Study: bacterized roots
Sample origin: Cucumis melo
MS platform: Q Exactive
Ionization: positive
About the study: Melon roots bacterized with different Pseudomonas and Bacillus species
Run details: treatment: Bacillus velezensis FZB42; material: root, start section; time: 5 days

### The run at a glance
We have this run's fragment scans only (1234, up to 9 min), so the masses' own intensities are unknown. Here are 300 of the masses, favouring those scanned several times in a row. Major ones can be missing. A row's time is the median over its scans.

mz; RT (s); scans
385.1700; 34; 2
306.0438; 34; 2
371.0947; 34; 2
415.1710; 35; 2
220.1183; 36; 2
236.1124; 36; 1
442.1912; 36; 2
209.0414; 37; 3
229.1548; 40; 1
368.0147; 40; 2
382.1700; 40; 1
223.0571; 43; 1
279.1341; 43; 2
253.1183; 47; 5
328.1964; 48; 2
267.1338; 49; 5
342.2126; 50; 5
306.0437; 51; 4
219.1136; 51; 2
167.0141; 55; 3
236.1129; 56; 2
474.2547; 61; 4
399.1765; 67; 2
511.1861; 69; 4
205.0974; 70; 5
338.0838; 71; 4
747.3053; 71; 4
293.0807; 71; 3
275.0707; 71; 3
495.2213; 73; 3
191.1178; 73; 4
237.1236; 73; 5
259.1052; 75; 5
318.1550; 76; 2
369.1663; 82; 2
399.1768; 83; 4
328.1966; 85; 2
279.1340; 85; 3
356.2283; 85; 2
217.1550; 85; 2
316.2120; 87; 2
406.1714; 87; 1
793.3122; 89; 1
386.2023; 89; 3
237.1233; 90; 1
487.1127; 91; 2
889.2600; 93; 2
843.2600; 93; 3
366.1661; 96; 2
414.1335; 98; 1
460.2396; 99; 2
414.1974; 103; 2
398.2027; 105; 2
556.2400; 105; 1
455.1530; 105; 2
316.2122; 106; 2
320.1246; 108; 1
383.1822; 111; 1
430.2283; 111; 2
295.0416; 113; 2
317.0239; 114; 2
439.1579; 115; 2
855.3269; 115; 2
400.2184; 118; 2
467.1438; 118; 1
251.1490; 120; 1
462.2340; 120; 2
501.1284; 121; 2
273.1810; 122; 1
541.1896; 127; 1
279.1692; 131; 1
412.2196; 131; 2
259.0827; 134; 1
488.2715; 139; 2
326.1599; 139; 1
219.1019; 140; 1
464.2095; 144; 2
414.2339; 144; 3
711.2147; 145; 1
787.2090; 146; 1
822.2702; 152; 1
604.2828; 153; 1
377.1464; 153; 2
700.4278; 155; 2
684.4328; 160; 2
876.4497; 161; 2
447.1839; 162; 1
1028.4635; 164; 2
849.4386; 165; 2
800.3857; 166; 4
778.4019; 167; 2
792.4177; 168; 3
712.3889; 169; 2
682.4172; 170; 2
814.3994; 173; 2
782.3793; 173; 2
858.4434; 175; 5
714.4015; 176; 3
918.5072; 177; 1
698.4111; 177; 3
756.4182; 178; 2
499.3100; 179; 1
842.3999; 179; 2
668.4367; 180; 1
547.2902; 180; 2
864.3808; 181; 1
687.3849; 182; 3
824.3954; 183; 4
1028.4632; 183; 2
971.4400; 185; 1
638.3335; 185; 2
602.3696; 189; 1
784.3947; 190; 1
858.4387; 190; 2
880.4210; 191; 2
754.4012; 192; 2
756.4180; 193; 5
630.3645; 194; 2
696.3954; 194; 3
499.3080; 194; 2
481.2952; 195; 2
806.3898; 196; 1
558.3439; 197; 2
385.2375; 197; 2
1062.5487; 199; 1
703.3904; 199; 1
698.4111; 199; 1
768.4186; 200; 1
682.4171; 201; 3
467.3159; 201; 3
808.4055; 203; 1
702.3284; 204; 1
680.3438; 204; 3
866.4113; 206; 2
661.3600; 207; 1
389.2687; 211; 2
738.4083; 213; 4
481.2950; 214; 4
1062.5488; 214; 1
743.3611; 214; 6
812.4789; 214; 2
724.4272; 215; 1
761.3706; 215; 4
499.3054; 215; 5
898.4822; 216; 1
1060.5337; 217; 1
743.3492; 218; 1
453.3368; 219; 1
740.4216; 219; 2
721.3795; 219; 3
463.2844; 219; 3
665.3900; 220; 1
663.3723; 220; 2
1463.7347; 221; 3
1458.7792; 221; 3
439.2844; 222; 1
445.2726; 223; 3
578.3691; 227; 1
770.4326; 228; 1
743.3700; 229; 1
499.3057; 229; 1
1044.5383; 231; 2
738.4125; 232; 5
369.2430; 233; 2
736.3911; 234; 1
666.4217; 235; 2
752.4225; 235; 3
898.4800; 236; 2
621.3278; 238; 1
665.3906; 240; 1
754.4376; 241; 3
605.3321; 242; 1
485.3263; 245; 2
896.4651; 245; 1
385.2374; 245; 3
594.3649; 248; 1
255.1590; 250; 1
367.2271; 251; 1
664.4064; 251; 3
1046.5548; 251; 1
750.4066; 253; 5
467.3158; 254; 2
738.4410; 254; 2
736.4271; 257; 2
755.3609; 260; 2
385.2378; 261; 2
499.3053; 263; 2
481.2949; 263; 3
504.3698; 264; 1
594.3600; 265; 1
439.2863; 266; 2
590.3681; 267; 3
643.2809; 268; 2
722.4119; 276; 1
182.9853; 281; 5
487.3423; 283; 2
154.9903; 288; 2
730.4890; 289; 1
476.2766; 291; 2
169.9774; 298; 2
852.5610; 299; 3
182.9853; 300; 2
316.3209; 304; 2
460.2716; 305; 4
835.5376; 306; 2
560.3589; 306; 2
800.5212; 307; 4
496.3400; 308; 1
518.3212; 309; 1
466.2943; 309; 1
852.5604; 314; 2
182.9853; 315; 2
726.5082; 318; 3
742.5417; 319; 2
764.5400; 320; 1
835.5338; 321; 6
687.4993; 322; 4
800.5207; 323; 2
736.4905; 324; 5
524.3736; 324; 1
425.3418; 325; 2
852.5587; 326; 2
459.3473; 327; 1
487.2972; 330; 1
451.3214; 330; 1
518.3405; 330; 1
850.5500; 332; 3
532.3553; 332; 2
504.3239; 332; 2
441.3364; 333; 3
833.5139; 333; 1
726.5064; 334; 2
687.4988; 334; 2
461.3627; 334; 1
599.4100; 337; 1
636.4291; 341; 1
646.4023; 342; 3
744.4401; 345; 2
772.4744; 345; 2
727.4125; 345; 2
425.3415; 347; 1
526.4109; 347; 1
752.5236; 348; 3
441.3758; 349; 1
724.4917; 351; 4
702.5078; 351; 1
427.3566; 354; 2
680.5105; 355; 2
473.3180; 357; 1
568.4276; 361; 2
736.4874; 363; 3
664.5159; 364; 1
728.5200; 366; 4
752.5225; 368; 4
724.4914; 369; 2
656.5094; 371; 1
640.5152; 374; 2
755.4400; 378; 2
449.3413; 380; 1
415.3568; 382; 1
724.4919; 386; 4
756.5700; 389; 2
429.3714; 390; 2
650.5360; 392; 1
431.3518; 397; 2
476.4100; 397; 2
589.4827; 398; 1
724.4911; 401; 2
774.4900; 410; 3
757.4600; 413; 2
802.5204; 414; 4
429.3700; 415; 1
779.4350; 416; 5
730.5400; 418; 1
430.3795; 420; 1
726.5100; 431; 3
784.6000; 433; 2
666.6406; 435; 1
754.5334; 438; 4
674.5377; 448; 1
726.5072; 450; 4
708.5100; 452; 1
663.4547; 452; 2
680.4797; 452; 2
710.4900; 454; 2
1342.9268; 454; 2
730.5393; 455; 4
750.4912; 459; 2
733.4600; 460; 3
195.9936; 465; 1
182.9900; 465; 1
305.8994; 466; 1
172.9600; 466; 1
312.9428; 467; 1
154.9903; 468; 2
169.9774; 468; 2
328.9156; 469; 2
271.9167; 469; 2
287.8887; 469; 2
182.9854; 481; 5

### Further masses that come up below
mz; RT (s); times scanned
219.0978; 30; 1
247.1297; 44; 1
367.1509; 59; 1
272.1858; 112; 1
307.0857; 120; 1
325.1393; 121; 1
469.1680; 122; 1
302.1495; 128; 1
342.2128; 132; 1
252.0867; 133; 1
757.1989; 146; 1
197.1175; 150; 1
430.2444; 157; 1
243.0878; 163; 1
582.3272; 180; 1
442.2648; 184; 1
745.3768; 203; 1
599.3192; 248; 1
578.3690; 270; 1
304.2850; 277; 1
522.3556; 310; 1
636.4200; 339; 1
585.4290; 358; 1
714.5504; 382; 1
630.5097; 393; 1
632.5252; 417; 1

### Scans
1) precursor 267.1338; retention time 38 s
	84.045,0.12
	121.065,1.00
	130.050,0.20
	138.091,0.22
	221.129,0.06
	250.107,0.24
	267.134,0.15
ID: [M+H]+ of C13H18N2O4, probably gamma-glutamyltyramine, NC(CCC(=O)NCCc1ccc(O)cc1)C(=O)O.
Candidates for C13H18N2O4 [M+H]+, with the chance of each:
  gamma-glutamyltyramine, NC(CCC(=O)NCCc1ccc(O)cc1)C(=O)O, p=0.72
  NC(=O)CCC(NCCc1ccc(O)cc1)C(=O)O, p=0.03
  something else, p=0.25
Peak formulas, by exact mass:
  m/z 84.045 C4H6NO+ loss of C9H13NO3
  m/z 121.065 C8H9O+ (*CCc1ccc(O)cc1)
  m/z 130.050 C5H8NO3+ (*C(=O)CCC(N)C(=O)O)
  m/z 138.091 C8H12NO+ (*NCCc1ccc(O)cc1)
  m/z 221.129 C12H17N2O2+ loss of CH2O2
  m/z 250.107 C13H16NO4+ loss of NH3
  m/z 267.134 precursor

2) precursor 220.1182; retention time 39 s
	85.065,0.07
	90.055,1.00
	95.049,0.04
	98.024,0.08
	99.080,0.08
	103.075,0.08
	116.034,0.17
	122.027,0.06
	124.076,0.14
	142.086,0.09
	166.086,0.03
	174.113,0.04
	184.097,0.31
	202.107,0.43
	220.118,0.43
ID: C9H17NO5, seen as [M+H]+. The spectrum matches pantothenic acid, CC(C)(CO)C(O)C(=O)NCCC(=O)O (MSI level 2).
Peak formulas, by exact mass:
  m/z 85.065 C5H9O+ loss of C4H9NO4
  m/z 90.055 C3H8NO2+ loss of C6H10O3
  m/z 95.049 C6H7O+
  m/z 98.024 C4H4NO2+
  m/z 103.075 C5H11O2+ (*C(O)C(C)(C)CO)
  m/z 116.034 C4H6NO3+ (*C(=O)NCCC(=O)O)
  m/z 124.076 C7H10NO+
  m/z 142.086 C7H12NO2+ loss of C2H6O3
  m/z 166.086 C9H12NO2+ loss of 3 H2O
  m/z 174.113 C8H16NO3+ loss of CH2O2
  m/z 184.097 C9H14NO3+ loss of 2 H2O
  m/z 202.107 C9H16NO4+ loss of H2O
  m/z 220.118 precursor

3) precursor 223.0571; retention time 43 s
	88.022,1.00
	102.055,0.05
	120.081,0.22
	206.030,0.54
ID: Tentatively 2-amino-4-(dimethylcarbamothioylsulfanyl)butanoic acid, CN(C)C(=S)SCCC(N)C(=O)O (C7H14N2O2S2, [M+H]+). Class: Carboxylic acids and derivatives.
Candidates for C7H14N2O2S2 [M+H]+, with the chance of each:
  2-amino-4-(dimethylcarbamothioylsulfanyl)butanoic acid, CN(C)C(=S)SCCC(N)C(=O)O, p=0.54
  something else, p=0.46
Peak formulas, by exact mass:
  m/z 88.022 C3H6NS+ loss of C4H9NO2S
  m/z 102.055 C4H8NO2+ loss of C3H7NS2
  m/z 206.030 C7H12NO2S2+ loss of NH3

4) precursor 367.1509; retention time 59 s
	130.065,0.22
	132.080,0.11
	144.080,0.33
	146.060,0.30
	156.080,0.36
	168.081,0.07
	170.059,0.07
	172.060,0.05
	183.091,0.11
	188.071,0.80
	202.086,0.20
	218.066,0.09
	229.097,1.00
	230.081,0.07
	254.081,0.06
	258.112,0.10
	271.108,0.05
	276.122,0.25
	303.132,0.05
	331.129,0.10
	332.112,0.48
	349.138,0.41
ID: Tentative: 1-beta-D-Glucopyranosyl-L-tryptophan (C17H22N2O7, [M+H]+), NC(Cc1cn(C2OC(CO)C(O)C(O)C2O)c2ccccc12)C(=O)O, or a close isomer.
Peak formulas, by exact mass:
  m/z 130.065 C9H8N+
  m/z 132.080 C9H10N+
  m/z 144.080 C10H10N+
  m/z 146.060 C9H8NO+
  m/z 156.080 C11H10N+
  m/z 168.081 C12H10N+ loss of C5H13NO7
  m/z 170.059 C11H8NO+ loss of C6H15NO6
  m/z 172.060 C7H10NO4+ loss of C10H13NO3
  m/z 183.091 C12H11N2+ loss of C5H12O7
  m/z 188.071 C11H10NO2+ loss of C6H13NO5
  m/z 202.086 C12H12NO2+ loss of C5H11NO5
  m/z 218.066 C8H12NO6+ loss of C9H11NO
  m/z 229.097 C13H13N2O2+ loss of C4H10O5
  m/z 230.081 C13H12NO3+ loss of C4H11NO4
  m/z 258.112 C15H16NO3+ loss of C2H7NO4
  m/z 276.122 C15H18NO4+ loss of C2H5NO3
  m/z 332.112 C17H18NO6+ loss of H2O + NH3

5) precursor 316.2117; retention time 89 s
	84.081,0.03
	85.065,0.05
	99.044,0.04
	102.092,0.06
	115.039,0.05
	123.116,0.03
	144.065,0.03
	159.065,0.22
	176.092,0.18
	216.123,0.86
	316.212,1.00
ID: Tentatively COC(=O)CCC(=O)OCCN1C(C)(C)CC(O)CC1(C)C (C16H29NO5, [M+H]+).
Candidates for C16H29NO5 [M+H]+, with the chance of each:
  COC(=O)CCC(=O)OCCN1C(C)(C)CC(O)CC1(C)C, p=0.66
  C=C(CC(=O)OC)OOCCN1C(C)(C)CC(O)CC1(C)C, p=0.06
  COC(=O)CCC(=O)OCCN1C(C)(C)CCC(O)C1(C)C, p=0.03
  something else, p=0.25
Peak formulas, by exact mass:
  m/z 85.065 C5H9O+
  m/z 99.044 C5H7O2+
  m/z 102.092 C5H12NO+
  m/z 115.039 C5H7O3+
  m/z 123.116 C9H15+ loss of C7H15NO5
  m/z 159.065 C7H11O4+ loss of C9H19NO
  m/z 176.092 C7H14NO4+ loss of C9H16O
  m/z 216.123 C10H18NO4+ loss of C6H12O
  m/z 316.212 precursor

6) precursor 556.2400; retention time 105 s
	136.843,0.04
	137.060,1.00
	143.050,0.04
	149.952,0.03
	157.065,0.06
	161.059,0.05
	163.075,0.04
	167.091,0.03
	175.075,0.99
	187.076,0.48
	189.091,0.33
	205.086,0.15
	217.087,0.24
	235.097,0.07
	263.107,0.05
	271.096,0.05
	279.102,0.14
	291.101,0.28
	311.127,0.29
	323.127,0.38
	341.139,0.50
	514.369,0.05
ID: Level 2: C26H34O12 | [M+NH4]+ | COc1cc(C(O)C2COC(c3ccc(OC4OC(CO)C(O)C(O)C4O)c(OC)c3)C2CO)ccc1O Ambiguous: olivil 4-O-glucopyranoside (COc1cc(CC2(O)COC(c3ccc(OC4OC(CO)C(O)C(O)C4O)c(OC)c3)C2CO)ccc1O) fits too.
Peak formulas, by exact mass:
  m/z 137.060 C8H9O2+
  m/z 157.065 C11H9O+
  m/z 163.075 C10H11O2+
  m/z 175.075 C11H11O2+
  m/z 187.076 C12H11O2+
  m/z 189.091 C12H13O2+
  m/z 205.086 C12H13O3+
  m/z 217.087 C13H13O3+
  m/z 271.096 C16H15O4+
  m/z 279.102 C18H15O3+
  m/z 291.101 C19H15O3+

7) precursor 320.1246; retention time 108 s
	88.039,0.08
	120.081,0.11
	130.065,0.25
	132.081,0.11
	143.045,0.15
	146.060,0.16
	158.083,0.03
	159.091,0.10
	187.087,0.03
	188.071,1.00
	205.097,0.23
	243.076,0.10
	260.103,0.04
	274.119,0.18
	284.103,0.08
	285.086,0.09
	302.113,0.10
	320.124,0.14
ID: [M+H]+ of C15H17N3O5; a weak lead is aspartyltryptophan, NC(CC(=O)O)C(=O)NC(Cc1c[nH]c2ccccc12)C(=O)O or something close to it.
Peak formulas, by exact mass:
  m/z 88.039 C3H6NO2+
  m/z 120.081 C8H10N+
  m/z 130.065 C9H8N+ loss of C6H10N2O5
  m/z 132.081 C9H10N+ loss of C6H8N2O5
  m/z 143.045 C5H7N2O3+ loss of C10H11NO2
  m/z 146.060 C9H8NO+ loss of C6H10N2O4
  m/z 159.091 C10H11N2+ loss of C5H7NO5
  m/z 188.071 C11H10NO2+ loss of C4H8N2O3
  m/z 205.097 C11H13N2O2+ loss of C4H5NO3
  m/z 243.076 C13H11N2O3+ loss of C2H7NO2
  m/z 274.119 C14H16N3O3+ loss of CH2O2
  m/z 284.103 C15H14N3O3+ loss of 2 H2O
  m/z 285.086 C15H13N2O4+ loss of H2O + NH3
  m/z 302.113 C15H16N3O4+ loss of H2O
  m/z 320.124 precursor

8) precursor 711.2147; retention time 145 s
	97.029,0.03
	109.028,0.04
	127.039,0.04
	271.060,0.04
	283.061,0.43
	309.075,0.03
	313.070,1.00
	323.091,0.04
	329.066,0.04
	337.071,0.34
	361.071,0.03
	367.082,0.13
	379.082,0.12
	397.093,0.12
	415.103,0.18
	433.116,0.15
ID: [M+H]+ of C32H38O18; a weak lead is CC1OC(OC2C(c3c(OC4OCC(O)C(O)C4O)cc4oc(-c5ccc(O)cc5)cc(=O)c4c3O)OC(CO)C(O)C2O)C(O)C(O)C1O or something close to it. Class: Flavonoids.
Peak formulas, by exact mass:
  m/z 109.028 C6H5O2+
  m/z 127.039 C6H7O3+
  m/z 283.061 C16H11O5+
  m/z 313.070 C17H13O6+
  m/z 337.071 C19H13O6+
  m/z 367.082 C20H15O7+
  m/z 379.082 C21H15O7+
  m/z 397.093 C21H17O8+
  m/z 415.103 C21H19O9+

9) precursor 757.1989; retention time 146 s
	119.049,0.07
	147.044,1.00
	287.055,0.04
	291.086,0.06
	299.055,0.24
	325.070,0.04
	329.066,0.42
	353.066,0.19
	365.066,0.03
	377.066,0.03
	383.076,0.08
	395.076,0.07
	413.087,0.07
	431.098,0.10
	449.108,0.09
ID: [M+H]+ of C36H36O18: Isoorientin 2''-[p-coumaroyl-(->6)-glucoside], O=C(C=Cc1ccc(O)cc1)OCC1OC(OC2C(c3c(O)cc4oc(-c5ccc(O)c(O)c5)cc(=O)c4c3O)OC(CO)C(O)C2O)C(O)C(O)C1O, or an isomer much like it.
Candidates for C36H36O18 [M+H]+, with the chance of each:
  Isoorientin 2''-[p-coumaroyl-(->6)-glucoside], O=C(C=Cc1ccc(O)cc1)OCC1OC(OC2C(c3c(O)cc4oc(-c5ccc(O)c(O)c5)cc(=O)c4c3O)OC(CO)C(O)C2O)C(O)C(O)C1O, p=0.10
  O=C(C=Cc1ccc(O)cc1)OCC1OC(Oc2cc3oc(-c4ccc(O)c(O)c4)cc(=O)c3c(O)c2C2OC(CO)C(O)C(O)C2O)C(O)C(O)C1O (in silico), p=0.07
  something else, p=0.83
Peak formulas, by exact mass:
  m/z 119.049 C8H7O+
  m/z 147.044 C9H7O2+
  m/z 291.086 C15H15O6+
  m/z 299.055 C16H11O6+
  m/z 329.066 C17H13O7+
  m/z 353.066 C19H13O7+
  m/z 383.076 C20H15O8+
  m/z 395.076 C21H15O8+
  m/z 413.087 C21H17O9+
  m/z 431.098 C21H19O10+
  m/z 449.108 C21H21O11+

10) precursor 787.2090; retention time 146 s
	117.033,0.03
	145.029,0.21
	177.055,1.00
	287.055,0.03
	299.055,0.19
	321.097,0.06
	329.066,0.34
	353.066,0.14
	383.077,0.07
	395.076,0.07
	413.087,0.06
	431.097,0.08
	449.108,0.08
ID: [M+H]+ of C37H38O19: COc1cc(C=CC(=O)OCC2OC(OC3C(c4c(O)cc5oc(-c6ccc(O)c(O)c6)cc(=O)c5c4O)OC(CO)C(O)C3O)C(O)C(O)C2O)ccc1O, or an isomer much like it.
Candidates for C37H38O19 [M+H]+, with the chance of each:
  COc1cc(C=CC(=O)OCC2OC(OC3C(c4c(O)cc5oc(-c6ccc(O)c(O)c6)cc(=O)c5c4O)OC(CO)C(O)C3O)C(O)C(O)C2O)ccc1O, p=0.19
  7-O-(6-feruoylglucosyl)isoorientin, COc1cc(C=CC(=O)OCC2OC(Oc3cc4oc(-c5ccc(O)c(O)c5)cc(=O)c4c(O)c3C3OC(CO)C(O)C(O)C3O)C(O)C(O)C2O)ccc1O, p=0.08
  something else, p=0.73
Peak formulas, by exact mass:
  m/z 145.029 C9H5O2+
  m/z 177.055 C10H9O3+
  m/z 299.055 C16H11O6+
  m/z 321.097 C16H17O7+
  m/z 329.066 C17H13O7+
  m/z 353.066 C19H13O7+
  m/z 383.077 C20H15O8+
  m/z 395.076 C21H15O8+
  m/z 413.087 C21H17O9+
  m/z 431.097 C21H19O10+
  m/z 449.108 C21H21O11+

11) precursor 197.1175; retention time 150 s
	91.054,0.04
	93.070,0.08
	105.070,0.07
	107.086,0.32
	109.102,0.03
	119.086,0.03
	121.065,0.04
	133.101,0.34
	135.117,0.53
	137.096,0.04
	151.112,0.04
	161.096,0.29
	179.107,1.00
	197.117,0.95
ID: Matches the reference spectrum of Loliolide. Formula C11H16O3, ion [M+H]+, structure CC1(C)CC(O)CC2(C)OC(=O)C=C12.
Peak formulas, by exact mass:
  m/z 91.054 C7H7+ loss of C4H10O3
  m/z 93.070 C7H9+ loss of C4H8O3
  m/z 105.070 C8H9+ loss of C3H8O3
  m/z 107.086 C8H11+ loss of C3H6O3
  m/z 109.102 C8H13+ loss of C3H4O3
  m/z 119.086 C9H11+ loss of C2H6O3
  m/z 121.065 C8H9O+ loss of C3H8O2
  m/z 133.101 C10H13+ loss of CH2O2 + H2O
  m/z 135.117 C10H15+ loss of CH2O3
  m/z 137.096 C9H13O+ loss of C2H4O2
  m/z 151.112 C10H15O+ loss of CH2O2
  m/z 161.096 C11H13O+ loss of 2 H2O
  m/z 179.107 C11H15O2+ loss of H2O
  m/z 197.117 precursor

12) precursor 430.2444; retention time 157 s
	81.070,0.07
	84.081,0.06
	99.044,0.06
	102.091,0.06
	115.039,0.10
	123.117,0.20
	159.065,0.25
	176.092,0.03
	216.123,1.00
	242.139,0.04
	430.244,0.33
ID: [M+H]+ of C21H35NO8, probably COC(=O)CCC(=O)OCCN1C(C)(C)CC(OC(=O)CCC(=O)OC)CC1(C)C.
Candidates for C21H35NO8 [M+H]+, with the chance of each:
  COC(=O)CCC(=O)OCCN1C(C)(C)CC(OC(=O)CCC(=O)OC)CC1(C)C, p=0.78
  something else, p=0.22
Peak formulas, by exact mass:
  m/z 81.070 C6H9+
  m/z 84.081 C5H10N+ tetrahydropyridinium (piperidine type)
  m/z 99.044 C5H7O2+
  m/z 102.091 C5H12NO+
  m/z 115.039 C5H7O3+ (*C(=O)CCC(=O)OC)
  m/z 123.117 C9H15+
  m/z 159.065 C7H11O4+ (*CCOC(=O)CCC(=O)OC)
  m/z 216.123 C10H18NO4+
  m/z 242.139 C12H20NO4+ loss of C9H16O4
  m/z 430.244 precursor

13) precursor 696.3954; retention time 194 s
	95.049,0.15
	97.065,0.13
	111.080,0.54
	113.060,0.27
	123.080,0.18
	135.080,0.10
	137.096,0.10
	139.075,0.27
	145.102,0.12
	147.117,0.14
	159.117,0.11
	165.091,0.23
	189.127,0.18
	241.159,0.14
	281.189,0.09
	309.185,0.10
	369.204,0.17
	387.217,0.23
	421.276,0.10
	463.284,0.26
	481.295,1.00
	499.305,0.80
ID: [M+NH4]+ of C36H54O12. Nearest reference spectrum arvenin III, C1(O)CC2(C)C3CC=C4C(CC(OC5OC(CO)C(O)C(O)C5O)C(=O)C4(C)C)C3(C)C(=O)CC2(C)C1C(C)(O)C(=O)C=CC(C)(C)O; the fit is partial, so an isomer is as likely.
Peak formulas, by exact mass:
  m/z 95.049 C6H7O+
  m/z 97.065 C6H9O+
  m/z 111.080 C7H11O+
  m/z 113.060 C6H9O2+
  m/z 123.080 C8H11O+
  m/z 135.080 C9H11O+
  m/z 137.096 C9H13O+
  m/z 139.075 C8H11O2+
  m/z 145.102 C11H13+
  m/z 147.117 C11H15+
  m/z 159.117 C12H15+
  m/z 189.127 C13H17O+
  m/z 241.159 C17H21O+
  m/z 369.204 C23H29O4+
  m/z 387.217 C23H31O5+
  m/z 499.305 C30H43O6+ loss of C6H15NO6

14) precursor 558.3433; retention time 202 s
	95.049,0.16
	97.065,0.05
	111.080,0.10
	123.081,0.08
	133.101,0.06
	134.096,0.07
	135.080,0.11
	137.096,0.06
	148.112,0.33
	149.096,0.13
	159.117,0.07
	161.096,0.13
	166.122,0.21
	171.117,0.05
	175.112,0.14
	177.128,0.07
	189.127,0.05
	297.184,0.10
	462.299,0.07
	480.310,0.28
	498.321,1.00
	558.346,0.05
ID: [M+H]+ of C32H47NO7, probably CC(=O)OC(C)(C)C=CC(=O)C(C)(O)C1C(O)CC2(C)C3CC=C4C(CC(N)C(=O)C4(C)C)C3(C)C(=O)CC12C.
Candidates for C32H47NO7 [M+H]+, with the chance of each:
  CC(=O)OC(C)(C)C=CC(=O)C(C)(O)C1C(O)CC2(C)C3CC=C4C(CC(N)C(=O)C4(C)C)C3(C)C(=O)CC12C, p=0.71
  something else, p=0.29
Peak formulas, by exact mass:
  m/z 95.049 C6H7O+
  m/z 97.065 C6H9O+
  m/z 111.080 C7H11O+
  m/z 123.081 C8H11O+
  m/z 133.101 C10H13+
  m/z 134.096 C9H12N+
  m/z 135.080 C9H11O+
  m/z 137.096 C9H13O+
  m/z 148.112 C10H14N+
  m/z 149.096 C10H13O+
  m/z 159.117 C12H15+
  m/z 161.096 C11H13O+
  m/z 166.122 C10H16NO+
  m/z 171.117 C13H15+
  m/z 175.112 C12H15O+
  m/z 177.128 C12H17O+
  m/z 189.127 C13H17O+
  m/z 297.184 C20H25O2+
  m/z 462.299 C30H40NO3+
  m/z 480.310 C30H42NO4+ loss of C2H6O3
  m/z 498.321 C30H44NO5+ loss of C2H4O2
  m/z 558.346 precursor

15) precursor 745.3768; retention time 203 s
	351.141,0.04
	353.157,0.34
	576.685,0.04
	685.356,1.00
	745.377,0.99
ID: [M+Na]+ of C38H58O13; a weak lead is CC(=O)OC(C)(C)C=CC(=O)C(C)(O)C1C(O)CC2(C)C3CC=C4C(CC(OC5OC(CO)C(O)C(O)C5O)C(O)C4(C)C)C3(C)C(=O)CC12C or something close to it. Class: Steroids and steroid derivatives.
Candidates for C38H58O13 [M+Na]+, with the chance of each:
  CC(=O)OC(C)(C)C=CC(=O)C(C)(O)C1C(O)CC2(C)C3CC=C4C(CC(OC5OC(CO)C(O)C(O)C5O)C(O)C4(C)C)C3(C)C(=O)CC12C, p=0.37
  CC(=O)OC(C)(C)C=CC(=O)C(C)(O)C1C(O)CC2(C)C3CC=C4C(CC(O)C(OC5OC(CO)C(O)C(O)C5O)C4(C)C)C3(C)C(=O)CC12C (in silico), p=0.04
  something else, p=0.59
Peak formulas, by exact mass:
  m/z 353.157 C16H26NaO7+
  m/z 685.356 C36H54NaO11+ loss of C2H4O2
  m/z 745.377 precursor

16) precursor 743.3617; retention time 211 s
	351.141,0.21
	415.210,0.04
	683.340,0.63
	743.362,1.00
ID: [M+Na]+ of C38H56O13; probably Cucurbitacin B 2-O-beta-D-glucoside, CC(=O)OC(C)(C)C=CC(=O)C(C)(O)C1C(O)CC2(C)C3CC=C4C(CC(OC5OC(CO)C(O)C(O)C5O)C(=O)C4(C)C)C3(C)C(=O)CC12C or a near isomer. Class: Steroids and steroid derivatives.
Candidates for C38H56O13 [M+Na]+, with the chance of each:
  Cucurbitacin B 2-O-beta-D-glucoside, CC(=O)OC(C)(C)C=CC(=O)C(C)(O)C1C(O)CC2(C)C3CC=C4C(CC(OC5OC(CO)C(O)C(O)C5O)C(=O)C4(C)C)C3(C)C(=O)CC12C, p=0.49
  CC(=O)OC(C)(C)C=CC(=O)C(C)(O)C1C(OC2OC(CO)C(O)C(O)C2O)CC2(C)C3CC=C4C(CC(O)C(=O)C4(C)C)C3(C)C(=O)CC12C, p=0.05
  CC(=O)OC(C)(C)C=CC(=O)C(C)(O)C1C(O)CC2(C)C3CC=C4C(CC5OC6OC(CO)C(O)C(O)C6OC5(O)C4(C)C)C3(C)C(=O)CC12C, p=0.05
  something else, p=0.41
Peak formulas, by exact mass:
  m/z 351.141 C16H24NaO7+
  m/z 683.340 C36H52NaO11+ loss of C2H4O2
  m/z 743.362 precursor

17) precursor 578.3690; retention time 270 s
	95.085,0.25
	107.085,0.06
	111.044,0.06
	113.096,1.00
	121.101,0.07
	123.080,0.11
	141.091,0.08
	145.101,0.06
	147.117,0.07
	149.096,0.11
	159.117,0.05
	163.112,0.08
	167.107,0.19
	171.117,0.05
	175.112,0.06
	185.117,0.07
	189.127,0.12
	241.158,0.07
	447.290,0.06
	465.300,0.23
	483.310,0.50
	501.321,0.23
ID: Formula C32H48O8, ion [M+NH4]+. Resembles Dihydrocucurbitacin b (CC(=O)OC(C)(C)CCC(=O)C(C)(O)C1C(O)CC2(C)C3CC=C4C(CC(O)C(=O)C4(C)C)C3(C)C(=O)CC12C) but not peak for peak; possibly an isomer.
Peak formulas, by exact mass:
  m/z 95.085 C7H11+
  m/z 107.085 C8H11+
  m/z 111.044 C6H7O2+
  m/z 113.096 C7H13O+
  m/z 123.080 C8H11O+
  m/z 141.091 C8H13O2+
  m/z 145.101 C11H13+
  m/z 147.117 C11H15+
  m/z 149.096 C10H13O+
  m/z 159.117 C12H15+
  m/z 163.112 C11H15O+
  m/z 167.107 C10H15O2+
  m/z 171.117 C13H15+
  m/z 175.112 C12H15O+
  m/z 185.117 C10H17O3+
  m/z 189.127 C13H17O+
  m/z 447.290 C30H39O3+
  m/z 465.300 C30H41O4+
  m/z 483.310 C30H43O5+
  m/z 501.321 C30H45O6+ loss of C2H7NO2

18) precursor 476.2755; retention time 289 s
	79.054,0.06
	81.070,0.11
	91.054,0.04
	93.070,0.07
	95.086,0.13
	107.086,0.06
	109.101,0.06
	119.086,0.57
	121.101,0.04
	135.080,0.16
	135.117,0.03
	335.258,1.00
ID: lysophosphatidylethanolamine; LPE 18:3; C23H42NO7P; [M+H]+.
Peak formulas, by exact mass:
  m/z 79.054 C6H7+
  m/z 81.070 C6H9+
  m/z 91.054 C7H7+
  m/z 93.070 C7H9+
  m/z 95.086 C7H11+
  m/z 107.086 C8H11+
  m/z 109.101 C8H13+
  m/z 119.086 C9H11+
  m/z 135.080 C9H11O+
  m/z 335.258 C21H35O3+ loss of C2H8NO4P

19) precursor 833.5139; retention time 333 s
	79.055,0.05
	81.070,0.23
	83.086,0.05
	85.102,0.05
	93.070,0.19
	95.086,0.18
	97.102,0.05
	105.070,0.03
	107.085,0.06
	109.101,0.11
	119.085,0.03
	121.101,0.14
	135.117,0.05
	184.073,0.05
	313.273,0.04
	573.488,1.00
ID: A weak lead: PI 34:3, C43H77O13P, [M+H]+.
Peak formulas, by exact mass:
  m/z 79.055 C6H7+
  m/z 81.070 C6H9+
  m/z 83.086 C6H11+
  m/z 85.102 C6H13+
  m/z 93.070 C7H9+
  m/z 95.086 C7H11+
  m/z 97.102 C7H13+
  m/z 107.085 C8H11+
  m/z 109.101 C8H13+
  m/z 135.117 C10H15+
  m/z 573.488 C37H65O4+

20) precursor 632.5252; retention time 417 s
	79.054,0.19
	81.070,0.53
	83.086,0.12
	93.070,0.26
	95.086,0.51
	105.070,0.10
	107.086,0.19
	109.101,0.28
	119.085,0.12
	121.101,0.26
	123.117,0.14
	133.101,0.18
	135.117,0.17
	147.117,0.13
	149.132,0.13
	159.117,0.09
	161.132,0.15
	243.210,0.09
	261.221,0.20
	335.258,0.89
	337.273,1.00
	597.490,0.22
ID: The fragments point to diacylglycerol: DG 18:2_18:3, C39H66O5, [M+NH4]+. Double-bond positions are not determined.
Peak formulas, by exact mass:
  m/z 79.054 C6H7+
  m/z 81.070 C6H9+
  m/z 83.086 C6H11+
  m/z 93.070 C7H9+
  m/z 95.086 C7H11+
  m/z 105.070 C8H9+
  m/z 107.086 C8H11+
  m/z 109.101 C8H13+
  m/z 119.085 C9H11+
  m/z 123.117 C9H15+
  m/z 133.101 C10H13+
  m/z 135.117 C10H15+
  m/z 147.117 C11H15+
  m/z 149.132 C11H17+
  m/z 159.117 C12H15+
  m/z 161.132 C12H17+
  m/z 243.210 C18H27+
  m/z 261.221 C18H29O+
  m/z 335.258 C21H35O3+
  m/z 337.273 C21H37O3+
  m/z 597.490 C39H65O4+ loss of H2O + NH3

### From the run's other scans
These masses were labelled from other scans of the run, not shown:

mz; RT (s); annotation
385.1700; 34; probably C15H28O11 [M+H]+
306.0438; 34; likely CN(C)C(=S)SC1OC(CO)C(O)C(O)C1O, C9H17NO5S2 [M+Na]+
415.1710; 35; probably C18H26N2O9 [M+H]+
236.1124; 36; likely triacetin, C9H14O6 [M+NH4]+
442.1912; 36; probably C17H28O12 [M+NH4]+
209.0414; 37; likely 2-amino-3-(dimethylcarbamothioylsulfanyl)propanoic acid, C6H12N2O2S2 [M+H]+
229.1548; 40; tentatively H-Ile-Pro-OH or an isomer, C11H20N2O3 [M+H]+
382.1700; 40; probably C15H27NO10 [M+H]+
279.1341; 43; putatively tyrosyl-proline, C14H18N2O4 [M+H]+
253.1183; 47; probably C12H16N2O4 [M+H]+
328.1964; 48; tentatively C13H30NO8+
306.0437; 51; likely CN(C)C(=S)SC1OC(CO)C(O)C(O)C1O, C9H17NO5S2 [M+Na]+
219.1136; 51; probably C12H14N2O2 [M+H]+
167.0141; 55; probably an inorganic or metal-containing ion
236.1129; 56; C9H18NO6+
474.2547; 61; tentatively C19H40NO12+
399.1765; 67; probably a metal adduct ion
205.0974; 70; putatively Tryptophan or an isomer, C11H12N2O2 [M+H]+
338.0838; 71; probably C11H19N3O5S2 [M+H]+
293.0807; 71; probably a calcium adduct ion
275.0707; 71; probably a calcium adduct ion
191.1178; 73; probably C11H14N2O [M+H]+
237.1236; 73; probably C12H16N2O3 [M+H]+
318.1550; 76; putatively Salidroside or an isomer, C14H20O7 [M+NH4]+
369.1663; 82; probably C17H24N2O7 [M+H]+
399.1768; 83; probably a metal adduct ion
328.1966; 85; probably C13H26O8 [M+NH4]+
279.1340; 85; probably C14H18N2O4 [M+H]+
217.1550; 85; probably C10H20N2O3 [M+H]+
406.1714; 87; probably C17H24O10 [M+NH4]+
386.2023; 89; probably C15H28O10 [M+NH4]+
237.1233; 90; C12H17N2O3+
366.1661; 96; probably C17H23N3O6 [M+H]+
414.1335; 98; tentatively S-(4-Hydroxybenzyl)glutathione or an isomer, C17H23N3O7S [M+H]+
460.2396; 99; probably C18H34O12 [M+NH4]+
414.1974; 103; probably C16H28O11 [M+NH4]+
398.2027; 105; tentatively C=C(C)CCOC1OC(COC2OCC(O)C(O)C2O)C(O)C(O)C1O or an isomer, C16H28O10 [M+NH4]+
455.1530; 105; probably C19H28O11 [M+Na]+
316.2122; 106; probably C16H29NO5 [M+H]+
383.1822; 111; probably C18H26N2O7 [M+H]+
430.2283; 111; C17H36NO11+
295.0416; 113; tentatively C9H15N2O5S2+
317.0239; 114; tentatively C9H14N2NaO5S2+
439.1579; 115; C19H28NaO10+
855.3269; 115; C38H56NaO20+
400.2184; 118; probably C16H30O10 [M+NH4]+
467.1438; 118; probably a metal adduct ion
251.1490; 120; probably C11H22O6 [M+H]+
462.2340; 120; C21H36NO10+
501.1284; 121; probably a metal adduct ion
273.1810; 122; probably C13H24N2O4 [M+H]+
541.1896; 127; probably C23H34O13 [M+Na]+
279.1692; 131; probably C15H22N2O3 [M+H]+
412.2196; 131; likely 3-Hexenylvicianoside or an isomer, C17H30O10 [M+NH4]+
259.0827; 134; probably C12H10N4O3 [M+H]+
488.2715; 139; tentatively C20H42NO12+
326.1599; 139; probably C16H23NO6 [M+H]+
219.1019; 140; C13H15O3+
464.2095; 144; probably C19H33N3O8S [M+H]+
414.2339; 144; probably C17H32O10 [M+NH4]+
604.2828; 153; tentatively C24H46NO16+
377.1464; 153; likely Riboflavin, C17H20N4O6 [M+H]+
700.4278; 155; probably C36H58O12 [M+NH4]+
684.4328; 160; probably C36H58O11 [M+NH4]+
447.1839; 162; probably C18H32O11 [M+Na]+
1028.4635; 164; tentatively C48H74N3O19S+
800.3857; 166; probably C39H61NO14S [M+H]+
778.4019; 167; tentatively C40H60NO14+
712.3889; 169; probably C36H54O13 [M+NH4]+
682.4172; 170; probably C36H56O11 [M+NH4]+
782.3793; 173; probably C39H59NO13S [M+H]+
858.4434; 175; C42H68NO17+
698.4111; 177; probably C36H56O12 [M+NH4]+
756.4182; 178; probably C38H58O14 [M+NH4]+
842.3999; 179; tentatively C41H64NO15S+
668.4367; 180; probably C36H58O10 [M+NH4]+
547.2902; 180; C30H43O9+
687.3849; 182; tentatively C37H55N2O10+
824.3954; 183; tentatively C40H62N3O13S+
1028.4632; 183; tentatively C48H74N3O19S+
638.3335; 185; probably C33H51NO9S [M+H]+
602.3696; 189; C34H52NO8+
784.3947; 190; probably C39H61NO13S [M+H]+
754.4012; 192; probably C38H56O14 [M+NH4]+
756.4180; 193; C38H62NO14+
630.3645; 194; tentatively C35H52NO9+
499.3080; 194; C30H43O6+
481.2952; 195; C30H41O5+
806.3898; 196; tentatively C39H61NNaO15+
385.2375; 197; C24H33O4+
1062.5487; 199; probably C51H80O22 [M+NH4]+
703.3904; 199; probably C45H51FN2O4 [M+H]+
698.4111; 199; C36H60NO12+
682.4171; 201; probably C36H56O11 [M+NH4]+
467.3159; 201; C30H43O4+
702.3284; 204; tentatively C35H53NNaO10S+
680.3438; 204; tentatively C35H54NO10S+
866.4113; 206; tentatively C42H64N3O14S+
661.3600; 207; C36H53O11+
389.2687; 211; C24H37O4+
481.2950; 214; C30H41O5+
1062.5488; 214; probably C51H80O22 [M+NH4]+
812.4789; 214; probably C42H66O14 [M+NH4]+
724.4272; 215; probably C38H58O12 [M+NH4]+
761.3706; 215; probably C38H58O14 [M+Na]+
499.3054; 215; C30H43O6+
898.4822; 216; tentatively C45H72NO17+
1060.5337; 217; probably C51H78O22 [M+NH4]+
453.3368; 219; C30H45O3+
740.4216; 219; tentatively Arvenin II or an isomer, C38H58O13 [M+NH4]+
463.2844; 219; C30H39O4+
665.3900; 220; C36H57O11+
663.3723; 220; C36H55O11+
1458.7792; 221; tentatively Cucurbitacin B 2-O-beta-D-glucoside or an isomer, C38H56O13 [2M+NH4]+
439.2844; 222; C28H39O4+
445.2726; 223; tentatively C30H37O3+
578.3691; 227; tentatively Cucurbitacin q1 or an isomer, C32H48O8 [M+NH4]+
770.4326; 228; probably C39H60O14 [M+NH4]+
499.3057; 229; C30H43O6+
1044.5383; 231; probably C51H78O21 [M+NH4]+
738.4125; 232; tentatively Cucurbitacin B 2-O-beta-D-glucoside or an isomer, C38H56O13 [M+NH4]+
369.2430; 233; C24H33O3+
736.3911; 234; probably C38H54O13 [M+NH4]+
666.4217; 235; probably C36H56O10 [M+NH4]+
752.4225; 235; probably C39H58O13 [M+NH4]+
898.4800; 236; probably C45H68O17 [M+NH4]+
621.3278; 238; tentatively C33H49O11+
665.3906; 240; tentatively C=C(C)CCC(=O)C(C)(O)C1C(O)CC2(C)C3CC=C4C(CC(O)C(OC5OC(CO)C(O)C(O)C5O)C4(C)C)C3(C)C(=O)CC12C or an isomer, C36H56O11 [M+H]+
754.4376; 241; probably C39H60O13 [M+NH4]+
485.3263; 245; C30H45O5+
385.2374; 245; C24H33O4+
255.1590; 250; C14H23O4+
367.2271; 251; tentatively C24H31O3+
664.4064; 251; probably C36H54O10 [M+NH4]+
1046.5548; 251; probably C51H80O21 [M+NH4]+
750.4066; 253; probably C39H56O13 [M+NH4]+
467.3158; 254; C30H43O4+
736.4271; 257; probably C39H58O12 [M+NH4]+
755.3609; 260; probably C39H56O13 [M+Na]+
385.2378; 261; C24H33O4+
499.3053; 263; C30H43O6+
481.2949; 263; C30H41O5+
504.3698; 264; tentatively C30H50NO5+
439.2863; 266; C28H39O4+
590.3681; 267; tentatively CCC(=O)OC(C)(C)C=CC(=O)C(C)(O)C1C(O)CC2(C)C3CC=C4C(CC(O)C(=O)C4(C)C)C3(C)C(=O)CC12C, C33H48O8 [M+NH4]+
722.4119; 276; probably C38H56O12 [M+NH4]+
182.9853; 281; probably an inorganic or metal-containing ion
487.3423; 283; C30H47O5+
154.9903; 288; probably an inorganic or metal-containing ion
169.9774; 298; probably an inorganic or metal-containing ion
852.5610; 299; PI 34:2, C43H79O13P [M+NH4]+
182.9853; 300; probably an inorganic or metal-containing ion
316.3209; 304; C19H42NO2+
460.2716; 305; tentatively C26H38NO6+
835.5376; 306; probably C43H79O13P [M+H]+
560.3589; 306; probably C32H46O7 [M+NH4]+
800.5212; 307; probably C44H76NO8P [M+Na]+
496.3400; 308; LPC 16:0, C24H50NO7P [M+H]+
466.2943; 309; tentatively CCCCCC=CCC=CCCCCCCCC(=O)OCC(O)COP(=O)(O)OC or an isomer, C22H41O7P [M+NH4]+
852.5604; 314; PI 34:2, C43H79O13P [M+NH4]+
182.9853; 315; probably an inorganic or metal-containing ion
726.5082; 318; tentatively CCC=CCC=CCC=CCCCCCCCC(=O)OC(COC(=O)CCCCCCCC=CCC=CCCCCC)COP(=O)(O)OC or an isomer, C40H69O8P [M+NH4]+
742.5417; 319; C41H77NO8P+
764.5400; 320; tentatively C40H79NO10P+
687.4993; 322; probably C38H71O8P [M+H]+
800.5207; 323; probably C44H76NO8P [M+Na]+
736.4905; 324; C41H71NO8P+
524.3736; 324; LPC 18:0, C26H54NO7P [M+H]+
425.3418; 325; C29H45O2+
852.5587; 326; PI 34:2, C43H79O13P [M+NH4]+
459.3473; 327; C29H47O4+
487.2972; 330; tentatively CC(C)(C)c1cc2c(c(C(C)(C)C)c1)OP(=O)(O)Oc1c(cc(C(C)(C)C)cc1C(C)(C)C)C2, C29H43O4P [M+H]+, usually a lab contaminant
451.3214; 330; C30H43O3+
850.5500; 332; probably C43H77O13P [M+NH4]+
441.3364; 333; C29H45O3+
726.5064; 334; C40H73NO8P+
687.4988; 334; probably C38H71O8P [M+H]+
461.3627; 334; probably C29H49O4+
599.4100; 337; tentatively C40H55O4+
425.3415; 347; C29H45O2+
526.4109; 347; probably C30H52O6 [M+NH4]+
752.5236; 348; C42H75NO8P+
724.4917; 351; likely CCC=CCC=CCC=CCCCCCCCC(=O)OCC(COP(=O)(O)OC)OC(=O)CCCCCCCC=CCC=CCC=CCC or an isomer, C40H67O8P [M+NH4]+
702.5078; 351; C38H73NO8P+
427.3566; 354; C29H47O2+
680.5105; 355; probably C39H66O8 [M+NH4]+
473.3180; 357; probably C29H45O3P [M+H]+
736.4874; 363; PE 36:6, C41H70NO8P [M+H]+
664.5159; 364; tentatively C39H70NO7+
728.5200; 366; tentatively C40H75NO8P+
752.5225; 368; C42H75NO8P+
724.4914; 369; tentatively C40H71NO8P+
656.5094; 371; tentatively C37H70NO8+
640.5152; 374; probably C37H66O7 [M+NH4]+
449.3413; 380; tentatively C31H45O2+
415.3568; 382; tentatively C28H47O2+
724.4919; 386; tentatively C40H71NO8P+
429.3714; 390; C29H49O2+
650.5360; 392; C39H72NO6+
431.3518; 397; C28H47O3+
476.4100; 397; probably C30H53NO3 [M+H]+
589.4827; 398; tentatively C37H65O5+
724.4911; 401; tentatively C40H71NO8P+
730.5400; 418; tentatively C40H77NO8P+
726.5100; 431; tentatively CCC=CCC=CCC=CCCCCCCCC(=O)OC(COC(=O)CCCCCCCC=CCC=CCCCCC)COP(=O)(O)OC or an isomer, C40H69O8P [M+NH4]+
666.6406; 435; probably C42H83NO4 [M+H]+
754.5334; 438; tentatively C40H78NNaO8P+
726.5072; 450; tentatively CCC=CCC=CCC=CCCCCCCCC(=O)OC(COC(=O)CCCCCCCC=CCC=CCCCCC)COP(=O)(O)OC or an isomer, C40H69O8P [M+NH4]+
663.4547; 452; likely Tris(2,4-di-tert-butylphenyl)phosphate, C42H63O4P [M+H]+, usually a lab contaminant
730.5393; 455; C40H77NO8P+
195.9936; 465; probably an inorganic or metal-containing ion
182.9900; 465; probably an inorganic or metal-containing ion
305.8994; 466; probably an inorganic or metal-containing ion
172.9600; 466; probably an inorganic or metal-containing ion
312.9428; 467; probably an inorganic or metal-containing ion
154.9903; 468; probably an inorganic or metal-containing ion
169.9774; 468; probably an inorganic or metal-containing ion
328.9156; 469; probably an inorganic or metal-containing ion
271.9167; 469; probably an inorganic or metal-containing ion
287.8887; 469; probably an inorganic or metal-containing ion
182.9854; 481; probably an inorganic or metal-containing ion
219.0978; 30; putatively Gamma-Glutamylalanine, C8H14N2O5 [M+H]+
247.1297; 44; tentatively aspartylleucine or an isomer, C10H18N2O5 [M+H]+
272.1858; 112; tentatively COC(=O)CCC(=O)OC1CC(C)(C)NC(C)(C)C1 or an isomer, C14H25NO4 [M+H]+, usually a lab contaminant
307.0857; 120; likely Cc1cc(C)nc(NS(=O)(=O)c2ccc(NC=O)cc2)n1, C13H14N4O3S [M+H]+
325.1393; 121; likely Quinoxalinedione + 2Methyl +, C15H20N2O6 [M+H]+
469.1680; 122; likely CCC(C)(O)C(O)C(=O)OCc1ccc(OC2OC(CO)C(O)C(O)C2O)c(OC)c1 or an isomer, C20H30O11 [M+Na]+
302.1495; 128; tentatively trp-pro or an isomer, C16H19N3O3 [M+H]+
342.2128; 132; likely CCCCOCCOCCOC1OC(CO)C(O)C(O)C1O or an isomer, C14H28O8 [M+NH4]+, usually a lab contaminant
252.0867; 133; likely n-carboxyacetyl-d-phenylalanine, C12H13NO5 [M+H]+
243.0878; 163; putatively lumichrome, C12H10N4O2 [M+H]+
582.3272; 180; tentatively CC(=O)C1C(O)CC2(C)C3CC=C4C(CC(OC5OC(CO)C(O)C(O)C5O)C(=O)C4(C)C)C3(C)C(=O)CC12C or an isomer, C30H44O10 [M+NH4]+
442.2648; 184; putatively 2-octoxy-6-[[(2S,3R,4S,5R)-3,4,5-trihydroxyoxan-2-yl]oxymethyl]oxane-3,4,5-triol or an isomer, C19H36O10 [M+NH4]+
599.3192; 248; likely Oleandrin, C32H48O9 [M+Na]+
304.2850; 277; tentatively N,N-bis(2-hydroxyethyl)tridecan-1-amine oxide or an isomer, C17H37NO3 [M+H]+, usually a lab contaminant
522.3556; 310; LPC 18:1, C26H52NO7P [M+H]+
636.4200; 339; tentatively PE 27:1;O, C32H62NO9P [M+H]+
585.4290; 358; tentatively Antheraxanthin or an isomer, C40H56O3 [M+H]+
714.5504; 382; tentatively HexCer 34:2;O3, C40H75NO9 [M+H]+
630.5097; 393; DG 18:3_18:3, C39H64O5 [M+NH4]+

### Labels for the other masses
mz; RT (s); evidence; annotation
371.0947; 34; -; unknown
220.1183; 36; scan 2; putatively pantothenic acid, C9H17NO5 [M+H]+
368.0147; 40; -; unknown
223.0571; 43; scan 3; tentatively 2-amino-4-(dimethylcarbamothioylsulfanyl)butanoic acid, C7H14N2O2S2 [M+H]+
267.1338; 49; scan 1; likely gamma-glutamyltyramine, C13H18N2O4 [M+H]+
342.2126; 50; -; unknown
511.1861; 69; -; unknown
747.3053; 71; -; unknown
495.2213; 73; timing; probably [2M+Na]+ of the molecule that gives 237.1236 (C12H16N2O3)
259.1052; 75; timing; probably [M+Na]+ of the molecule that gives 237.1236 (C12H16N2O3)
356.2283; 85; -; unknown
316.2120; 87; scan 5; tentatively COC(=O)CCC(=O)OCCN1C(C)(C)CC(O)CC1(C)C, C16H29NO5 [M+H]+, usually a lab contaminant
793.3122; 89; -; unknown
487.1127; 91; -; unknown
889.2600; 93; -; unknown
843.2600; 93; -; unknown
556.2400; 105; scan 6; putatively COc1cc(C(O)C2COC(c3ccc(OC4OC(CO)C(O)C(O)C4O)c(OC)c3)C2CO)ccc1O or an isomer, C26H34O12 [M+NH4]+
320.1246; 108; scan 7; tentatively aspartyltryptophan or an isomer, C15H17N3O5 [M+H]+
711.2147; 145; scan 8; tentatively CC1OC(OC2C(c3c(OC4OCC(O)C(O)C4O)cc4oc(-c5ccc(O)cc5)cc(=O)c4c3O)OC(CO)C(O)C2O)C(O)C(O)C1O or an isomer, C32H38O18 [M+H]+
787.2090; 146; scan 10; COc1cc(C=CC(=O)OCC2OC(OC3C(c4c(O)cc5oc(-c6ccc(O)c(O)c6)cc(=O)c5c4O)OC(CO)C(O)C3O)C(O)C(O)C2O)ccc1O or an isomer, C37H38O19 [M+H]+
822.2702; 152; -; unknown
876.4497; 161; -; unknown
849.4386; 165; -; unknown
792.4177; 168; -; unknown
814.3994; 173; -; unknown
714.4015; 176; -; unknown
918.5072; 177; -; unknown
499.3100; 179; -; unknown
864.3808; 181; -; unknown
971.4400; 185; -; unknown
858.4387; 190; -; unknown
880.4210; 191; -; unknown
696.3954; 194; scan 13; tentatively arvenin III or an isomer, C36H54O12 [M+NH4]+
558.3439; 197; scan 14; likely CC(=O)OC(C)(C)C=CC(=O)C(C)(O)C1C(O)CC2(C)C3CC=C4C(CC(N)C(=O)C4(C)C)C3(C)C(=O)CC12C, C32H47NO7 [M+H]+
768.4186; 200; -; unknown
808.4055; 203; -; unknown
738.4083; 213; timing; probably [M+NH4]+ of the molecule that gives 743.3611 (likely Cucurbitacin B 2-O-beta-D-glucoside or an isomer)
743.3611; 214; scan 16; likely Cucurbitacin B 2-O-beta-D-glucoside or an isomer, C38H56O13 [M+Na]+
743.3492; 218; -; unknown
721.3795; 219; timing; probably [M+H]+ of the molecule that gives 743.3611 (likely Cucurbitacin B 2-O-beta-D-glucoside or an isomer)
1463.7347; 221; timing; probably [2M+Na]+ of the molecule that gives 1458.7792 (tentatively Cucurbitacin B 2-O-beta-D-glucoside or an isomer)
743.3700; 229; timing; probably [M+Na]+ of the molecule that gives 738.4125 (tentatively Cucurbitacin B 2-O-beta-D-glucoside or an isomer)
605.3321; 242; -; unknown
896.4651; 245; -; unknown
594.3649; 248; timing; probably [M+NH4]+ of the molecule that gives 599.3192 (likely Oleandrin)
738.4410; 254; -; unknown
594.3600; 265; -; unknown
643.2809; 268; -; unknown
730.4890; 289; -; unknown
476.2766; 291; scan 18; LPE 18:3, C23H42NO7P [M+H]+
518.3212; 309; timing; probably [M+Na]+ of the molecule that gives 496.3400 (LPC 16:0)
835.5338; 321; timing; probably [M+H]+ of the molecule that gives 852.5587 (PI 34:2)
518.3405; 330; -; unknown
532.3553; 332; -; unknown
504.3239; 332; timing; probably [M+NH4]+ of the molecule that gives 487.2972 (C29H43O4P), usually a lab contaminant
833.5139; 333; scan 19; tentatively PI 34:3, C43H77O13P [M+H]+
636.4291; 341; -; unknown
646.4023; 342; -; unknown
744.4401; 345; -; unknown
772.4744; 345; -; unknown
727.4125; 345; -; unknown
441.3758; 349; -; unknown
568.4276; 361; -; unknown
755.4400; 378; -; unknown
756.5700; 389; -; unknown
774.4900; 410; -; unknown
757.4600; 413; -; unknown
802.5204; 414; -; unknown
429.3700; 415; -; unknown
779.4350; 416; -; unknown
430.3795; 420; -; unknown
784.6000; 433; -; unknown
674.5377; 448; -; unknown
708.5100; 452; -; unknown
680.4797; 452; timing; probably [M+NH4]+ of the molecule that gives 663.4547 (likely Tris(2,4-di-tert-butylphenyl)phosphate), usually a lab contaminant
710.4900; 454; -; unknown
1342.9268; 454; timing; probably [2M+NH4]+ of the molecule that gives 663.4547 (likely Tris(2,4-di-tert-butylphenyl)phosphate), usually a lab contaminant
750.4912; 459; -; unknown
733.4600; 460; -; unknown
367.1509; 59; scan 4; tentatively 1-beta-D-Glucopyranosyl-L-tryptophan or an isomer, C17H22N2O7 [M+H]+
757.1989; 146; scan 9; Isoorientin 2''-[p-coumaroyl-(->6)-glucoside] or an isomer, C36H36O18 [M+H]+
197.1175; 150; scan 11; putatively Loliolide, C11H16O3 [M+H]+
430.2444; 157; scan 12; likely COC(=O)CCC(=O)OCCN1C(C)(C)CC(OC(=O)CCC(=O)OC)CC1(C)C, C21H35NO8 [M+H]+, usually a lab contaminant
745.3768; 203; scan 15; tentatively CC(=O)OC(C)(C)C=CC(=O)C(C)(O)C1C(O)CC2(C)C3CC=C4C(CC(OC5OC(CO)C(O)C(O)C5O)C(O)C4(C)C)C3(C)C(=O)CC12C or an isomer, C38H58O13 [M+Na]+
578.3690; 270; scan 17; tentatively Dihydrocucurbitacin b or an isomer, C32H48O8 [M+NH4]+
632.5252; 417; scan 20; DG 18:2_18:3, C39H66O5 [M+NH4]+

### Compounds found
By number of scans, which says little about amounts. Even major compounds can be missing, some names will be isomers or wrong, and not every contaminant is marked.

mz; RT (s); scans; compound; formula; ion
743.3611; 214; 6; likely Cucurbitacin B 2-O-beta-D-glucoside or an isomer; C38H56O13; [M+Na]+
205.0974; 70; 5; putatively Tryptophan or an isomer; C11H12N2O2; [M+H]+
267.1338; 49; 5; likely gamma-glutamyltyramine; C13H18N2O4; [M+H]+
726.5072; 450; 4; tentatively CCC=CCC=CCC=CCCCCCCCC(=O)OC(COC(=O)CCCCCCCC=CCC=CCCCCC)COP(=O)(O)OC or an isomer; C40H69O8P; [M+NH4]+
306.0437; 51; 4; likely CN(C)C(=S)SC1OC(CO)C(O)C(O)C1O; C9H17NO5S2; [M+Na]+
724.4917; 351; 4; likely CCC=CCC=CCC=CCCCCCCCC(=O)OCC(COP(=O)(O)OC)OC(=O)CCCCCCCC=CCC=CCC=CCC or an isomer; C40H67O8P; [M+NH4]+
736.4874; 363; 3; PE 36:6; C41H70NO8P; [M+H]+
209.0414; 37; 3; likely 2-amino-3-(dimethylcarbamothioylsulfanyl)propanoic acid; C6H12N2O2S2; [M+H]+
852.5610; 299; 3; PI 34:2; C43H79O13P; [M+NH4]+
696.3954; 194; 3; tentatively arvenin III or an isomer; C36H54O12; [M+NH4]+
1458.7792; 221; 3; tentatively Cucurbitacin B 2-O-beta-D-glucoside or an isomer; C38H56O13; [2M+NH4]+
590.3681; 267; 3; tentatively CCC(=O)OC(C)(C)C=CC(=O)C(C)(O)C1C(O)CC2(C)C3CC=C4C(CC(O)C(=O)C4(C)C)C3(C)C(=O)CC12C; C33H48O8; [M+NH4]+
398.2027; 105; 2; tentatively C=C(C)CCOC1OC(COC2OCC(O)C(O)C2O)C(O)C(O)C1O or an isomer; C16H28O10; [M+NH4]+
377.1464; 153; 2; likely Riboflavin; C17H20N4O6; [M+H]+
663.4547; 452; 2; likely Tris(2,4-di-tert-butylphenyl)phosphate, usually a lab contaminant; C42H63O4P; [M+H]+
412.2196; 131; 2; likely 3-Hexenylvicianoside or an isomer; C17H30O10; [M+NH4]+
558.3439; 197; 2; likely CC(=O)OC(C)(C)C=CC(=O)C(C)(O)C1C(O)CC2(C)C3CC=C4C(CC(N)C(=O)C4(C)C)C3(C)C(=O)CC12C; C32H47NO7; [M+H]+
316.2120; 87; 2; tentatively COC(=O)CCC(=O)OCCN1C(C)(C)CC(O)CC1(C)C, usually a lab contaminant; C16H29NO5; [M+H]+
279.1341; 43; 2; putatively tyrosyl-proline; C14H18N2O4; [M+H]+
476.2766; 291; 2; LPE 18:3; C23H42NO7P; [M+H]+
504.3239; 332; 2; tentatively CC(C)(C)c1cc2c(c(C(C)(C)C)c1)OP(=O)(O)Oc1c(cc(C(C)(C)C)cc1C(C)(C)C)C2, usually a lab contaminant; C29H43O4P; probably [M+NH4]+
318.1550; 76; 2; putatively Salidroside or an isomer; C14H20O7; [M+NH4]+
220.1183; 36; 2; putatively pantothenic acid; C9H17NO5; [M+H]+
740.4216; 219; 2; tentatively Arvenin II or an isomer; C38H58O13; [M+NH4]+
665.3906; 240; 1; tentatively C=C(C)CCC(=O)C(C)(O)C1C(O)CC2(C)C3CC=C4C(CC(O)C(OC5OC(CO)C(O)C(O)C5O)C4(C)C)C3(C)C(=O)CC12C or an isomer; C36H56O11; [M+H]+
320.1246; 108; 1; tentatively aspartyltryptophan or an isomer; C15H17N3O5; [M+H]+
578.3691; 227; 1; tentatively Cucurbitacin q1 or an isomer; C32H48O8; [M+NH4]+
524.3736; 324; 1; LPC 18:0; C26H54NO7P; [M+H]+
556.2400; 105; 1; putatively COc1cc(C(O)C2COC(c3ccc(OC4OC(CO)C(O)C(O)C4O)c(OC)c3)C2CO)ccc1O or an isomer; C26H34O12; [M+NH4]+
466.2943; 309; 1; tentatively CCCCCC=CCC=CCCCCCCCC(=O)OCC(O)COP(=O)(O)OC or an isomer; C22H41O7P; [M+NH4]+
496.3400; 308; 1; LPC 16:0; C24H50NO7P; [M+H]+
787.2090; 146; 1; COc1cc(C=CC(=O)OCC2OC(OC3C(c4c(O)cc5oc(-c6ccc(O)c(O)c6)cc(=O)c5c4O)OC(CO)C(O)C3O)C(O)C(O)C2O)ccc1O or an isomer; C37H38O19; [M+H]+
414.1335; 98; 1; tentatively S-(4-Hydroxybenzyl)glutathione or an isomer; C17H23N3O7S; [M+H]+
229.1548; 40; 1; tentatively H-Ile-Pro-OH or an isomer; C11H20N2O3; [M+H]+
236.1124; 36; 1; likely triacetin; C9H14O6; [M+NH4]+
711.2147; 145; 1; tentatively CC1OC(OC2C(c3c(OC4OCC(O)C(O)C4O)cc4oc(-c5ccc(O)cc5)cc(=O)c4c3O)OC(CO)C(O)C2O)C(O)C(O)C1O or an isomer; C32H38O18; [M+H]+
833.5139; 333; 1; tentatively PI 34:3; C43H77O13P; [M+H]+
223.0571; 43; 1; tentatively 2-amino-4-(dimethylcarbamothioylsulfanyl)butanoic acid; C7H14N2O2S2; [M+H]+
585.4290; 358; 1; tentatively Antheraxanthin or an isomer; C40H56O3; [M+H]+
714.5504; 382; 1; tentatively HexCer 34:2;O3; C40H75NO9; [M+H]+
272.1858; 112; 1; tentatively COC(=O)CCC(=O)OC1CC(C)(C)NC(C)(C)C1 or an isomer, usually a lab contaminant; C14H25NO4; [M+H]+
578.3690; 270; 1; tentatively Dihydrocucurbitacin b or an isomer; C32H48O8; [M+NH4]+
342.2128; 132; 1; likely CCCCOCCOCCOC1OC(CO)C(O)C(O)C1O or an isomer, usually a lab contaminant; C14H28O8; [M+NH4]+
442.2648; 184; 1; putatively 2-octoxy-6-[[(2S,3R,4S,5R)-3,4,5-trihydroxyoxan-2-yl]oxymethyl]oxane-3,4,5-triol or an isomer; C19H36O10; [M+NH4]+
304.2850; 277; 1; tentatively N,N-bis(2-hydroxyethyl)tridecan-1-amine oxide or an isomer, usually a lab contaminant; C17H37NO3; [M+H]+
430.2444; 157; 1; likely COC(=O)CCC(=O)OCCN1C(C)(C)CC(OC(=O)CCC(=O)OC)CC1(C)C, usually a lab contaminant; C21H35NO8; [M+H]+
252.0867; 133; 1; likely n-carboxyacetyl-d-phenylalanine; C12H13NO5; [M+H]+
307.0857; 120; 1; likely Cc1cc(C)nc(NS(=O)(=O)c2ccc(NC=O)cc2)n1; C13H14N4O3S; [M+H]+
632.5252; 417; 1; DG 18:2_18:3; C39H66O5; [M+NH4]+
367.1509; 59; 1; tentatively 1-beta-D-Glucopyranosyl-L-tryptophan or an isomer; C17H22N2O7; [M+H]+
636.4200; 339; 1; tentatively PE 27:1;O; C32H62NO9P; [M+H]+
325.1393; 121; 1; likely Quinoxalinedione + 2Methyl +; C15H20N2O6; [M+H]+
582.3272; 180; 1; tentatively CC(=O)C1C(O)CC2(C)C3CC=C4C(CC(OC5OC(CO)C(O)C(O)C5O)C(=O)C4(C)C)C3(C)C(=O)CC12C or an isomer; C30H44O10; [M+NH4]+
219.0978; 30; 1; putatively Gamma-Glutamylalanine; C8H14N2O5; [M+H]+
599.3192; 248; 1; likely Oleandrin; C32H48O9; [M+Na]+
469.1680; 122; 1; likely CCC(C)(O)C(O)C(=O)OCc1ccc(OC2OC(CO)C(O)C(O)C2O)c(OC)c1 or an isomer; C20H30O11; [M+Na]+
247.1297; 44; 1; tentatively aspartylleucine or an isomer; C10H18N2O5; [M+H]+
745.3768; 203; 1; tentatively CC(=O)OC(C)(C)C=CC(=O)C(C)(O)C1C(O)CC2(C)C3CC=C4C(CC(OC5OC(CO)C(O)C(O)C5O)C(O)C4(C)C)C3(C)C(=O)CC12C or an isomer; C38H58O13; [M+Na]+
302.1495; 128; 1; tentatively trp-pro or an isomer; C16H19N3O3; [M+H]+
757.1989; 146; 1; Isoorientin 2''-[p-coumaroyl-(->6)-glucoside] or an isomer; C36H36O18; [M+H]+
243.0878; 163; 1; putatively lumichrome; C12H10N4O2; [M+H]+
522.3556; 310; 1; LPC 18:1; C26H52NO7P; [M+H]+
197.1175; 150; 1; putatively Loliolide; C11H16O3; [M+H]+
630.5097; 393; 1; DG 18:3_18:3; C39H64O5; [M+NH4]+